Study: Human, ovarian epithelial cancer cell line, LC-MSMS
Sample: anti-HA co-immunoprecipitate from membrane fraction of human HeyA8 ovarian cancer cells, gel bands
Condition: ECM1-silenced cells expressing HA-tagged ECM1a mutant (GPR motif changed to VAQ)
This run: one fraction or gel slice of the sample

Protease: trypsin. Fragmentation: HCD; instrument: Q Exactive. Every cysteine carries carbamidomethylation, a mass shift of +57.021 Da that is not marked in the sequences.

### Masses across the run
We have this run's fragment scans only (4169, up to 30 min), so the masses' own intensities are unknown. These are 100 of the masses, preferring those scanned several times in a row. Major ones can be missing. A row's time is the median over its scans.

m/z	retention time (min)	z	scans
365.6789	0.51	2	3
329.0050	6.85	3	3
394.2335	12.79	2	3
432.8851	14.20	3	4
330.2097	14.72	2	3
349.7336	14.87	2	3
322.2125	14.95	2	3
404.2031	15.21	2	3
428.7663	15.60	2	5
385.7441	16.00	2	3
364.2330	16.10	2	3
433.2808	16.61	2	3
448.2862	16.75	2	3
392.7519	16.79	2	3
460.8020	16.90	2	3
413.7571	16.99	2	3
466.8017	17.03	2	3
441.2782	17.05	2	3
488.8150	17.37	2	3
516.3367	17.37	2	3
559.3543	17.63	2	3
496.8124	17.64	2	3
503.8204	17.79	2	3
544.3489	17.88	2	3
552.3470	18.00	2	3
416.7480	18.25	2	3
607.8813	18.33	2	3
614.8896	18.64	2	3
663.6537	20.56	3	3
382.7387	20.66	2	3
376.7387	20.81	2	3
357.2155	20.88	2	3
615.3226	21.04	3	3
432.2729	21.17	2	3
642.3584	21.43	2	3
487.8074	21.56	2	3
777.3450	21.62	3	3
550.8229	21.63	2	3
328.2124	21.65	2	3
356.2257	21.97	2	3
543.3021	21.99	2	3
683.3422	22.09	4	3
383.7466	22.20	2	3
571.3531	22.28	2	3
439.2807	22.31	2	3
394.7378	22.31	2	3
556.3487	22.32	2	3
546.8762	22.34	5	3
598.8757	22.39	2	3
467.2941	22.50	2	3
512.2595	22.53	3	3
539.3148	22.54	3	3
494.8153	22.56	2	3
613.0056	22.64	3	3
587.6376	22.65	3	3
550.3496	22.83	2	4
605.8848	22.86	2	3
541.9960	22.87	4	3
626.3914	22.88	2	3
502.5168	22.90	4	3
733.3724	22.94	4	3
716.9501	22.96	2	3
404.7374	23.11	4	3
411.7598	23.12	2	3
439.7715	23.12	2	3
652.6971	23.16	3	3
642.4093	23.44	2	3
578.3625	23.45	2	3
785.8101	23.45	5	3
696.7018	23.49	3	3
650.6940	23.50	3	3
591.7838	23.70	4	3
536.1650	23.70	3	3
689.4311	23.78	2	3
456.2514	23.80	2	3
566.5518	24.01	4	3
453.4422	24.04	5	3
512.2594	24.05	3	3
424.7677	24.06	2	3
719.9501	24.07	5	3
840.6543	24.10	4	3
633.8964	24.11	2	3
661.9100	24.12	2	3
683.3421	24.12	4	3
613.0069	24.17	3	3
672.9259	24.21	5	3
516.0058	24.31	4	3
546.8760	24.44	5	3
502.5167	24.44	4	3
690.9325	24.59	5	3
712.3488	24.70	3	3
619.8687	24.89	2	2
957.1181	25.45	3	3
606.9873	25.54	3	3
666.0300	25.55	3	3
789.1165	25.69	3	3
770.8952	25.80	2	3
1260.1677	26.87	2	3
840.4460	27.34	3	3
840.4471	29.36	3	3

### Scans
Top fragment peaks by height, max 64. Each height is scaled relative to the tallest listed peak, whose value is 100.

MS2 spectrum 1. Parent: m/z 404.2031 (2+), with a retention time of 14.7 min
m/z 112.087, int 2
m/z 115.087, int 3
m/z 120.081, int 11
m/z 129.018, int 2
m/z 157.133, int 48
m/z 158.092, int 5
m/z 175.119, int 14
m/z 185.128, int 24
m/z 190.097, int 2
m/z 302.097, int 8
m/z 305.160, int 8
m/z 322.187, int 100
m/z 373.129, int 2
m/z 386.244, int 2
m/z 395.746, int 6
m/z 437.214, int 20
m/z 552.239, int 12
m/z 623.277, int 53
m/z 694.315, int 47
Matched peaks: 175.119 -> y(1) +R; 322.187 -> y(2) +F; 437.214 -> y(3) +D; 552.239 -> y(4) +D; 623.277 -> y(5) +A; 694.315 -> y(6) +A; 185.128 -> b(2) +LA; 158.092 -> y(1)-NH3; 305.160 -> y(2)-NH3; 157.133 -> a(2); 302.097 -> internal-ADD; 112.087 -> immonium R-NH3; 120.081 -> immonium F
Suggested sequence: LAADDFR - 0.99

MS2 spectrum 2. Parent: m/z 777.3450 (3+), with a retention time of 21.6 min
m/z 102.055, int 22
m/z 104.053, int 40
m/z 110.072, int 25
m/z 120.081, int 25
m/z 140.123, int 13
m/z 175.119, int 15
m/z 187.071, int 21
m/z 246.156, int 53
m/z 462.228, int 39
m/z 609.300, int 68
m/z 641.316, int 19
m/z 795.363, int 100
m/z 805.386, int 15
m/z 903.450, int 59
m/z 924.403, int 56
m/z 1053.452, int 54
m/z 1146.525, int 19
Matched peaks: 175.119 -> y(1) +R; 246.156 -> y(2) +A; 462.228 -> y(4) +SE; 609.300 -> y(5) +F; 795.363 -> y(7) +GE; 924.403 -> y(8) +E; 1053.452 -> y(9) +E; 641.316 -> b(5); 903.450 -> b(7) +YV; 1146.525 -> b(10) +GEG; 187.071 -> internal-GE; 102.055 -> immonium E; 104.053 -> immonium M; 110.072 -> immonium H; 120.081 -> immonium F
Suggested sequence: AFVHWYVGEGMEEGEFSEAR - 0.99

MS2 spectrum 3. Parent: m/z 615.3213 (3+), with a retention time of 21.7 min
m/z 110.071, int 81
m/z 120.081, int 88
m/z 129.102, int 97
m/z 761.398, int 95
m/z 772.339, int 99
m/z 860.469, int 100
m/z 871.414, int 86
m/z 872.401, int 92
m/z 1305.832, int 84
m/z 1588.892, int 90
Matched peaks: 761.398 -> y(7); 860.469 -> y(8) +V; 772.339 -> b(8); 871.414 -> b(9) +V; 129.102 -> y(1)-H2O; 110.071 -> immonium H; 120.081 -> immonium F
Suggested sequence: NSSHAGAFVIVTEEAIAK - 0.60; else something else - 0.40

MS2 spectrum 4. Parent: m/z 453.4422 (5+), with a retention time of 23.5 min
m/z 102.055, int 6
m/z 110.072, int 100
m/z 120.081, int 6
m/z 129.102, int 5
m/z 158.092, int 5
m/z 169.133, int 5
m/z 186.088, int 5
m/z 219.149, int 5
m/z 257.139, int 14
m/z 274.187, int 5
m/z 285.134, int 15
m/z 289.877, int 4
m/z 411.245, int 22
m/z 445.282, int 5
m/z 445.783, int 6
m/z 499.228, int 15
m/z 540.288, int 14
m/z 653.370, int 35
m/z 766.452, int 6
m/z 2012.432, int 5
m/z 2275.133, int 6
Matched peaks: 274.187 -> y(2) +VR; 411.245 -> y(3) +H; 540.288 -> y(4) +E; 653.370 -> y(5) +I; 766.452 -> y(6) +I; 285.134 -> b(2) +HF; 499.228 -> b(4) +VD; 158.092 -> y(1)-NH3; 257.139 -> a(2); 186.088 -> internal-NA; 102.055 -> immonium E; 110.072 -> immonium H; 120.081 -> immonium F
Suggested sequence: HFVDSHHQKPVNAIIEHVR - 0.90

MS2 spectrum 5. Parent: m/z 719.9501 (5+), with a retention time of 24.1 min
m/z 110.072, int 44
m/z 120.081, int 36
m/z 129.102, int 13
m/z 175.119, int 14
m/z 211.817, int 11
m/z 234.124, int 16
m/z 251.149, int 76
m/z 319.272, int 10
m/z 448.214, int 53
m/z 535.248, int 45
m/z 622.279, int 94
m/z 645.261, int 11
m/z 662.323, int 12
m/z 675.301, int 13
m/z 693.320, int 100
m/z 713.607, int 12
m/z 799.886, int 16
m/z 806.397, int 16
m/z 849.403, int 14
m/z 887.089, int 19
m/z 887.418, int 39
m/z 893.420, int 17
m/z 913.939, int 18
Matched peaks: 175.119 -> y(1) +R; 448.214 -> y(4) +GTD; 535.248 -> y(5) +S; 622.279 -> y(6) +S; 693.320 -> y(7) +A; 806.397 -> y(8) +L; 251.149 -> b(2) +LH; 662.323 -> b(11)++; 799.886 -> b(13)++ +FQ; 849.403 -> b(14)++ +V; 675.301 -> y(7)-H2O; 234.124 -> b(4)-H2O++; 110.072 -> immonium H; 120.081 -> immonium F
Suggested sequence: LHSFESHKDEIFQVQWSPHNETILASSGTDR - 0.90

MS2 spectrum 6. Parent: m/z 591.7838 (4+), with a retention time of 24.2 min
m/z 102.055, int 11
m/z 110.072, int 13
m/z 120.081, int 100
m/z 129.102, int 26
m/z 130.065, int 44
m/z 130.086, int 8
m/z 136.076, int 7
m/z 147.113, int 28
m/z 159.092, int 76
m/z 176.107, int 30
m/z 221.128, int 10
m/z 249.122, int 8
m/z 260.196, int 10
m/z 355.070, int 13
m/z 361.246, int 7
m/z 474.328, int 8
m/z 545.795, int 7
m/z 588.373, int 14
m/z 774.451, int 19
Matched peaks: 147.113 -> y(1) +K; 260.196 -> y(2) +I; 361.246 -> y(3) +T; 474.328 -> y(4) +L; 588.373 -> y(5) +N; 774.451 -> y(6) +W; 249.122 -> b(2) +FT; 129.102 -> y(1)-H2O; 130.086 -> y(1)-NH3; 221.128 -> a(2); 102.055 -> immonium E; 110.072 -> immonium H; 120.081 -> immonium F; 159.092 -> immonium W
Suggested sequence: FTDDDKTDHLSWEWNLTIK - 0.90

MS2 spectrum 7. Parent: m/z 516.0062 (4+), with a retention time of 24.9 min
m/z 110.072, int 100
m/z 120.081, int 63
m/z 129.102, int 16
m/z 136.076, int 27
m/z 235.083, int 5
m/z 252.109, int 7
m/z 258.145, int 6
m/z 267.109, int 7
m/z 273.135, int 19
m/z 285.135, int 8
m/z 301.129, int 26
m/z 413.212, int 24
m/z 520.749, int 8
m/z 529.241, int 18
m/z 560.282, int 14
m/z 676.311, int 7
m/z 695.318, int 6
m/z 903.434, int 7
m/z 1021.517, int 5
Matched peaks: 413.212 -> y(3) +HEK; 560.282 -> y(4) +F; 1021.517 -> y(8); 301.129 -> b(2) +HY; 529.241 -> b(4) +LD; 676.311 -> b(5) +F; 903.434 -> b(7) +IN; 520.749 -> b(8)++ +H; 129.102 -> y(1)-H2O; 258.145 -> y(2)-H2O; 273.135 -> a(2); 252.109 -> internal-NH; 267.109 -> internal-HE; 285.135 -> internal-FH; 110.072 -> immonium H; 120.081 -> immonium F; 136.076 -> immonium Y
Suggested sequence: HYLDFINHYANLFHEK - 0.90

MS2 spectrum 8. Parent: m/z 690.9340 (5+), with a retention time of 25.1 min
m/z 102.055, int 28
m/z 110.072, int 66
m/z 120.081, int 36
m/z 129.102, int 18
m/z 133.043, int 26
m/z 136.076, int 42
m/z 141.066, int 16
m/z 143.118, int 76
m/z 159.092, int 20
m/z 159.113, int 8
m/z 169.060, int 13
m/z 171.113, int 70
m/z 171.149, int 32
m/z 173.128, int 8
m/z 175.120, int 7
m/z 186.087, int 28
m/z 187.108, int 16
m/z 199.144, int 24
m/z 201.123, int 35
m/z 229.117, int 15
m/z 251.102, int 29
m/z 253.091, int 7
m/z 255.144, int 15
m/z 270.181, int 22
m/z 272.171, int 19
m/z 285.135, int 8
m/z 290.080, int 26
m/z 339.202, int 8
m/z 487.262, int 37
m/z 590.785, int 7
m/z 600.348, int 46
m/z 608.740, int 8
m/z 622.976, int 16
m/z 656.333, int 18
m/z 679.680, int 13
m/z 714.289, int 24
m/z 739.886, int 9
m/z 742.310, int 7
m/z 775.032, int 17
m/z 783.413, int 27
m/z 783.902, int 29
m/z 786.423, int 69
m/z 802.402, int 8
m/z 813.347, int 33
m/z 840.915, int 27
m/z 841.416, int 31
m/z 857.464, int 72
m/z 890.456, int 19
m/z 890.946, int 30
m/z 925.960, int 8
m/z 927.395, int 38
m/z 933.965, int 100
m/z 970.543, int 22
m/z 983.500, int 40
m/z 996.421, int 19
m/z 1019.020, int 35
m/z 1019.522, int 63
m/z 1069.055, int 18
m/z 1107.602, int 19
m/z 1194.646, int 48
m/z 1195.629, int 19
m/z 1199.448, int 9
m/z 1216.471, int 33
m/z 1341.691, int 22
Matched peaks: 175.120 -> y(1) +R; 272.171 -> y(2) +P; 487.262 -> y(4) +NT; 600.348 -> y(5) +I; 786.423 -> y(6) +W; 857.464 -> y(7) +A; 970.543 -> y(8) +L; 1107.602 -> y(9) +H; 1194.646 -> y(10) +S; 1341.691 -> y(11) +F; 739.886 -> y(12)++ +H; 783.413 -> y(13)++ +S; 840.915 -> y(14)++ +D; 890.456 -> y(15)++ +V; 933.965 -> y(16)++ +S; 622.976 -> y(16)+++; 983.500 -> y(17)++ +V; 1019.020 -> y(18)++ +A; 679.680 -> y(18)+++; 186.087 -> b(2) +AN; 714.289 -> b(6); 813.347 -> b(7) +V; 927.395 -> b(8) +N; 1216.471 -> b(10) +CE; 608.740 -> b(10)++; 255.144 -> y(2)-NH3; 169.060 -> b(2)-NH3; 1199.448 -> b(10)-NH3; 143.118 -> internal-VA-CO; 159.113 -> internal-VS-CO; 171.113 -> internal-VA; 171.149 -> internal-VV-CO; 187.108 -> internal-VS; 199.144 -> internal-VV; 201.123 -> internal-EV-CO; 229.117 -> internal-EV; 253.091 -> internal-HD; 270.181 -> internal-VVA; 285.135 -> internal-FH; 290.080 -> internal-CE; 102.055 -> immonium E; 110.072 -> immonium H; 120.081 -> immonium F; 133.043 -> immonium C(cam); 159.092 -> immonium W; 841.416 -> y(14)++ isotope; 1019.522 -> y(18)++ isotope
Suggested sequence: ANEFHDVNCEVVAVSVDSHFSHLAWINTPR - 0.99

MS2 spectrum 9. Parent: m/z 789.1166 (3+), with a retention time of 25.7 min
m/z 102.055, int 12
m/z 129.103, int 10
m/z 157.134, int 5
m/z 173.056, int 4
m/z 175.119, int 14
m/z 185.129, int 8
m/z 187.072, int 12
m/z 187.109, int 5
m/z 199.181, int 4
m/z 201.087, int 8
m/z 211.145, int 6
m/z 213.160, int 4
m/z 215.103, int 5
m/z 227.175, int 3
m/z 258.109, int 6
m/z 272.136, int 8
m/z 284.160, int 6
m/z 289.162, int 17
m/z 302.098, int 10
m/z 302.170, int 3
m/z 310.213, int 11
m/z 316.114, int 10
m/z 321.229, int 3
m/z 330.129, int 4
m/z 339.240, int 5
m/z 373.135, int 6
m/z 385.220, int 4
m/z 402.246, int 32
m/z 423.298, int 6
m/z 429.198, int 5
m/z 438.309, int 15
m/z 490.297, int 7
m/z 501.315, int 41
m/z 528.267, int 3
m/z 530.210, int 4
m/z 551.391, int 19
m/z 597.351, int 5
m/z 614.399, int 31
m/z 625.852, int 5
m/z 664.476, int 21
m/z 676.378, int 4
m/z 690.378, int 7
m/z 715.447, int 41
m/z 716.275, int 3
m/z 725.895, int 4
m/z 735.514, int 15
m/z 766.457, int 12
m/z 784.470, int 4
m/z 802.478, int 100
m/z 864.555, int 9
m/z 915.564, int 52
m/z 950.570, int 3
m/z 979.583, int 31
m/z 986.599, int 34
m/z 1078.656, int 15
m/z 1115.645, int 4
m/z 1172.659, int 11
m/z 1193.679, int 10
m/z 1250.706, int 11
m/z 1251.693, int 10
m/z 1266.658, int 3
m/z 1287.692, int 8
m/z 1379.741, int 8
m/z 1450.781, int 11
Matched peaks: 175.119 -> y(1) +R; 289.162 -> y(2) +N; 402.246 -> y(3) +L; 501.315 -> y(4) +V; 614.399 -> y(5) +L; 715.447 -> y(6) +T; 802.478 -> y(7) +S; 915.564 -> y(8) +L; 986.599 -> y(9) +A; 1115.645 -> y(10) +E; 1172.659 -> y(11) +G; 1287.692 -> y(12) +D; 676.378 -> y(19)+++; 339.240 -> b(3) +KPL; 438.309 -> b(4) +V; 551.391 -> b(5) +I; 664.476 -> b(6) +I; 735.514 -> b(7) +A; 864.555 -> b(8) +E; 979.583 -> b(9) +D; 490.297 -> b(9)++; 1078.656 -> b(10) +V; 1193.679 -> b(11) +D; 1250.706 -> b(12) +G; 625.852 -> b(12)++; 1379.741 -> b(13) +E; 690.378 -> b(13)++; 1450.781 -> b(14) +A; 725.895 -> b(14)++; 272.136 -> y(2)-NH3; 385.220 -> y(3)-NH3; 784.470 -> y(7)-H2O; 321.229 -> b(3)-H2O; 211.145 -> b(4)-NH3++; 157.134 -> internal-IA-CO; 173.056 -> internal-DG; 185.129 -> internal-IA; 187.072 -> internal-GE; 187.109 -> internal-DV-CO; 199.181 -> internal-II-CO; 201.087 -> internal-AE; 213.160 -> internal-LV; 215.103 -> internal-DV; 227.175 -> internal-II; 258.109 -> internal-GEA; 284.160 -> internal-LST-H2O; 302.098 -> internal-DGE; 302.170 -> internal-LST; 310.213 -> internal-PLV; 316.114 -> internal-AED; 330.129 -> internal-DVD; 373.135 -> internal-DGEA; 423.298 -> internal-PLVI; 429.198 -> internal-IAED; 102.055 -> immonium E
Suggested sequence: KPLVIIAEDVDGEALSTLVLNR - 0.99

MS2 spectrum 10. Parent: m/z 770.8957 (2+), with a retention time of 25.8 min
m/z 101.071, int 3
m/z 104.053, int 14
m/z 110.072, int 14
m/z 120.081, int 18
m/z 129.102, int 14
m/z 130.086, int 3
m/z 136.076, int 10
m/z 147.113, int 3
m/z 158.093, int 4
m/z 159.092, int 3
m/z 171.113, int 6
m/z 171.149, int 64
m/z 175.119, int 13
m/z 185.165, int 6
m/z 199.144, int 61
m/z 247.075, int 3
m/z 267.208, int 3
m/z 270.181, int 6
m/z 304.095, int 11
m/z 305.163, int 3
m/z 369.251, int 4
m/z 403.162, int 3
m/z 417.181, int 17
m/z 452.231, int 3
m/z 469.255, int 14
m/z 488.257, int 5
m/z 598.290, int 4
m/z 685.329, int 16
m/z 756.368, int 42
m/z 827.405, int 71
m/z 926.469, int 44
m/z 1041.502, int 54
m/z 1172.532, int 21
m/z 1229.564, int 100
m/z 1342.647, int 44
Matched peaks: 175.119 -> y(1) +R; 469.255 -> y(3) +FF; 685.329 -> y(5) +SE; 756.368 -> y(6) +A; 827.405 -> y(7) +A; 926.469 -> y(8) +V; 1041.502 -> y(9) +D; 1172.532 -> y(10) +M; 1229.564 -> y(11) +G; 1342.647 -> y(12) +I; 199.144 -> b(2) +VV; 369.251 -> b(4) +IG; 158.093 -> y(1)-NH3; 305.163 -> y(2)-NH3; 452.231 -> y(3)-NH3; 171.149 -> a(2); 171.113 -> internal-IG; 247.075 -> internal-MD; 270.181 -> internal-VIG; 304.095 -> internal-GMD; 403.162 -> internal-GMDV; 417.181 -> internal-IGMD; 104.053 -> immonium M; 120.081 -> immonium F
Suggested sequence: VVIGMDVAASEFFR - 0.99

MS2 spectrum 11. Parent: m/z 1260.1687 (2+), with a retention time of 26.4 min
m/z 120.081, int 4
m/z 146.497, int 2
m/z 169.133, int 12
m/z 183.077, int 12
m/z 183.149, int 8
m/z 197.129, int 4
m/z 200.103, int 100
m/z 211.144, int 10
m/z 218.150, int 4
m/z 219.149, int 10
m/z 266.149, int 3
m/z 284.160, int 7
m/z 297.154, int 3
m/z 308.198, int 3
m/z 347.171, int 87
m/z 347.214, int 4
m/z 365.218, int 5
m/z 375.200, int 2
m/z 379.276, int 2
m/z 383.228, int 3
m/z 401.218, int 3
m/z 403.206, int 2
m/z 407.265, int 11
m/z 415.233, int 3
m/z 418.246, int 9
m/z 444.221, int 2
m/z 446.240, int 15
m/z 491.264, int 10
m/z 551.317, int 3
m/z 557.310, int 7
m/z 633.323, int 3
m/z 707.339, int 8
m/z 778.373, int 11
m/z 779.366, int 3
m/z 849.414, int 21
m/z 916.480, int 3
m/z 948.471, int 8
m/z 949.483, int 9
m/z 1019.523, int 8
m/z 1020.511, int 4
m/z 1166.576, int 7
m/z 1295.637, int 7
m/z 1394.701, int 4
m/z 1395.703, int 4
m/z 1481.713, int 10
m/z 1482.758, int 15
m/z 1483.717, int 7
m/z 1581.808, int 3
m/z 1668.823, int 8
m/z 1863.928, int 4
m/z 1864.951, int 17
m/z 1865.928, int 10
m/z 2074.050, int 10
Matched peaks: 218.150 -> y(2) +AK; 491.264 -> y(4) +CI; 707.339 -> y(6) +TD; 778.373 -> y(7) +A; 849.414 -> y(8) +A; 948.471 -> y(9) +V; 1019.523 -> y(10) +A; 1166.576 -> y(11) +F; 1295.637 -> y(12) +E; 1394.701 -> y(13) +V; 1481.713 -> y(14) +S; 1863.928 -> y(18); 200.103 -> b(2) +AQ; 347.171 -> b(3) +F; 446.240 -> b(4) +V; 183.077 -> b(2)-NH3; 418.246 -> a(4); 169.133 -> internal-VP-CO; 183.149 -> internal-PL-CO; 197.129 -> internal-VP; 211.144 -> internal-PL; 266.149 -> internal-PVS-H2O; 284.160 -> internal-PVS; 308.198 -> internal-PLP; 375.200 -> internal-QFV; 383.228 -> internal-PVSV; 407.265 -> internal-VPLP; 120.081 -> immonium F; 949.483 -> y(9) isotope; 1395.703 -> y(13) isotope
Suggested sequence: AQFVPLPVSVSVEFAVAATDCIAK - 0.99

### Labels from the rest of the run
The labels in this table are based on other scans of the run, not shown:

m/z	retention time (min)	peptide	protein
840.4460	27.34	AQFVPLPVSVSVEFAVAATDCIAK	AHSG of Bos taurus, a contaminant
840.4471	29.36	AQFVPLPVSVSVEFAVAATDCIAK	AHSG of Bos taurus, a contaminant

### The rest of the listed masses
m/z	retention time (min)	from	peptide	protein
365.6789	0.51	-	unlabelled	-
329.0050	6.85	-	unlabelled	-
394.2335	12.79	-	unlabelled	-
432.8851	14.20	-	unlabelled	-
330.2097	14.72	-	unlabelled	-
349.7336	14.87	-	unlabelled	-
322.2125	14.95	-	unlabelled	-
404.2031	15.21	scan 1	LAADDFR	KRT10 (or a close relative), a contaminant
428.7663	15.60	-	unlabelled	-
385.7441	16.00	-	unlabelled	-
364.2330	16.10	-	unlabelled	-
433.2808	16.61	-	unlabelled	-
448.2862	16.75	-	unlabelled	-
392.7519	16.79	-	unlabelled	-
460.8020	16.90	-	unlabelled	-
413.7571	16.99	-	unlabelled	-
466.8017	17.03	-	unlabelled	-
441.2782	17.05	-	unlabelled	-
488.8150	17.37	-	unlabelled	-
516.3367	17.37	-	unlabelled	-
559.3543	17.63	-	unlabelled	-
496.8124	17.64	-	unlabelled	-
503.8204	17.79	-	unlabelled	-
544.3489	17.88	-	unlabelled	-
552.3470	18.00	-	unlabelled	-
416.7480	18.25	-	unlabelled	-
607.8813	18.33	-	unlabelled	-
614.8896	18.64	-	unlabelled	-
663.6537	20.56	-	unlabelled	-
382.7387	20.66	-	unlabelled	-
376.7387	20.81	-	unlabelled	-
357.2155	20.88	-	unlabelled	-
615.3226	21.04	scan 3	NSSHAGAFVIVTEEAIAK (uncertain)	AARS1, if the peptide is right
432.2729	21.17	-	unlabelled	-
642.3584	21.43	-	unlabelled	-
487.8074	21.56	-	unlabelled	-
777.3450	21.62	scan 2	AFVHWYVGEGMEEGEFSEAR	TUBA1A (or a close relative)
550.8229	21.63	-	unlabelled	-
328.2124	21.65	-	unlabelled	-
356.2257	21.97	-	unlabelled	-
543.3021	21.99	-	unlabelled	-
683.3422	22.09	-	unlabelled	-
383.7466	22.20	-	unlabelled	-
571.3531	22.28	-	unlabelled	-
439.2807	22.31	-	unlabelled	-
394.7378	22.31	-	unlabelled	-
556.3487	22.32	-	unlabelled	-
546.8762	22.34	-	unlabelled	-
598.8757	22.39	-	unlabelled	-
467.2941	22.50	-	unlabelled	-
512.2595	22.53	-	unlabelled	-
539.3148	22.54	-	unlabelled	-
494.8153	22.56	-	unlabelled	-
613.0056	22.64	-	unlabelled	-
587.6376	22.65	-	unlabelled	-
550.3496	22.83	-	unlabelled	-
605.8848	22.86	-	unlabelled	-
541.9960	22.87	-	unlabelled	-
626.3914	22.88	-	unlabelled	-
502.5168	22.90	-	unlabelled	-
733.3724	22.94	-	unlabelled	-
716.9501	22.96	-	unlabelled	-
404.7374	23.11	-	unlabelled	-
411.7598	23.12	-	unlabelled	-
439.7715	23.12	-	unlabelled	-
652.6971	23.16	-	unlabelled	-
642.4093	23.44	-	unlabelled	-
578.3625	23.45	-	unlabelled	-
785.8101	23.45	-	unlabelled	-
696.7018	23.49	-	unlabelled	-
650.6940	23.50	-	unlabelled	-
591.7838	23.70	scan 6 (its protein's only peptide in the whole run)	FTDDDKTDHLSWEWNLTIK	ARHGDIA (rests on one peptide)
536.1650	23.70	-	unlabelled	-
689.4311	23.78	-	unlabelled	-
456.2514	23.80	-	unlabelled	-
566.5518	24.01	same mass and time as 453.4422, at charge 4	HFVDSHHQKPVNAIIEHVR	SND1
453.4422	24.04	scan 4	HFVDSHHQKPVNAIIEHVR	SND1
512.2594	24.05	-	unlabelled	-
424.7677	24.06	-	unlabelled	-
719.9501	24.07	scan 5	LHSFESHKDEIFQVQWSPHNETILASSGTDR	RBBP4
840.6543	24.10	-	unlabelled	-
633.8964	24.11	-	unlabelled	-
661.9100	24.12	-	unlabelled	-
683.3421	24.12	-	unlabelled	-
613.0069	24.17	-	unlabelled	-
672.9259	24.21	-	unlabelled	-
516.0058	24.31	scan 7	HYLDFINHYANLFHEK	DYNC1H1
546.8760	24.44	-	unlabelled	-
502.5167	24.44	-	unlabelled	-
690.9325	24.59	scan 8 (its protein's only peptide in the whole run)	ANEFHDVNCEVVAVSVDSHFSHLAWINTPR	PRDX3 (rests on one peptide)
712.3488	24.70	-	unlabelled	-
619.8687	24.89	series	likely an ethoxylated polymer, one of a series 44.026 Da apart in neutral mass	-
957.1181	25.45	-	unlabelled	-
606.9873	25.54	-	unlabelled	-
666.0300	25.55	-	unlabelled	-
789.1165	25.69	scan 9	KPLVIIAEDVDGEALSTLVLNR	HSPD1
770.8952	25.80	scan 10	VVIGMDVAASEFFR	ENO1
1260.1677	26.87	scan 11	AQFVPLPVSVSVEFAVAATDCIAK	AHSG of Bos taurus, a contaminant

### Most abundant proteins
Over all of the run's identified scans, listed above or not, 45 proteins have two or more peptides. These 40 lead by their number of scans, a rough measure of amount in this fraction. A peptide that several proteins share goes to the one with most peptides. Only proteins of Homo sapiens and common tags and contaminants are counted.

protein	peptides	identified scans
Keratin, type II cytoskeletal 1 (KRT1, P04264), a common contaminant	33	46
Elongation factor 1-alpha 1 (EEF1A1, P68104) (or a close relative)	2	32
Heat shock protein HSP 90-beta (HSP90AB1, P08238)	3	31
Alpha-2-HS-glycoprotein (AHSG, P12763, Bos taurus), a common contaminant	3	31
Keratin, type I cytoskeletal 9 (KRT9, P35527), a common contaminant	16	23
Trypsin (P00761, Sus scrofa), a common contaminant	7	23
Keratin, type I cytoskeletal 10 (KRT10, P13645), a common contaminant	18	21
Endoplasmic reticulum chaperone BiP (HSPA5, P11021)	17	21
Albumin (ALB, P02769, Bos taurus), a common contaminant	9	20
Keratin, type II cytoskeletal 2 epidermal (KRT2, P35908), a common contaminant	15	17
Hornerin (HRNR, Q86YZ3), a common contaminant	15	16
Glyceraldehyde-3-phosphate dehydrogenase (GAPDH, P04406)	4	15
60 kDa heat shock protein, mitochondrial (HSPD1, P10809)	4	10
Tubulin alpha-1A chain (TUBA1A, Q71U36) (or a close relative)	4	10
Keratin, type II cytoskeletal 5 (KRT5, P13647), a common contaminant	8	8
Alpha-enolase (ENO1, P06733)	5	8
Transketolase (TKT, P29401)	4	8
Dermcidin (DCD, P81605), a common contaminant	6	7
Histone-binding protein RBBP4 (RBBP4, Q09028)	2	7
Desmoplakin (DSP, P15924)	6	6
Keratin, type I cytoskeletal 14 (KRT14, P02533), a common contaminant	6	6
Actin, cytoplasmic 2 (ACTG1, P63261) (or a close relative)	4	6
Elongation factor 2 (EEF2, P13639)	3	5
Heterogeneous nuclear ribonucleoprotein A1 (HNRNPA1, P09651) (or a close relative)	2	5
Cytoplasmic dynein 1 heavy chain 1 (DYNC1H1, Q14204)	3	4
ATP-dependent RNA helicase A (DHX9, Q08211)	3	4
Staphylococcal nuclease domain-containing protein 1 (SND1, Q7KZF4)	2	4
Nucleophosmin (NPM1, P06748)	2	4
Myosin-3 (MYH3, P11055) (or a close relative)	3	3
Moesin (MSN, P26038) (or a close relative)	3	3
Protein disulfide-isomerase A4 (PDIA4, P13667)	3	3
Endoplasmin (HSP90B1, P14625)	2	3
Pyruvate kinase PKM (PKM, P14618)	2	3
ATP synthase F(1) complex subunit beta, mitochondrial (ATP5F1B, P06576)	2	2
Heterogeneous nuclear ribonucleoprotein R (HNRNPR, O43390)	2	2
Creatine kinase B-type (CKB, P12277)	2	2
Myristoylated alanine-rich C-kinase substrate (MARCKS, P29966)	2	2
ADP/ATP translocase 2 (SLC25A5, P05141)	2	2
Keratin, type II cytoskeletal 6C (KRT6C, P48668) (or a close relative), a common contaminant	2	2
Junction plakoglobin (JUP, P14923)	2	2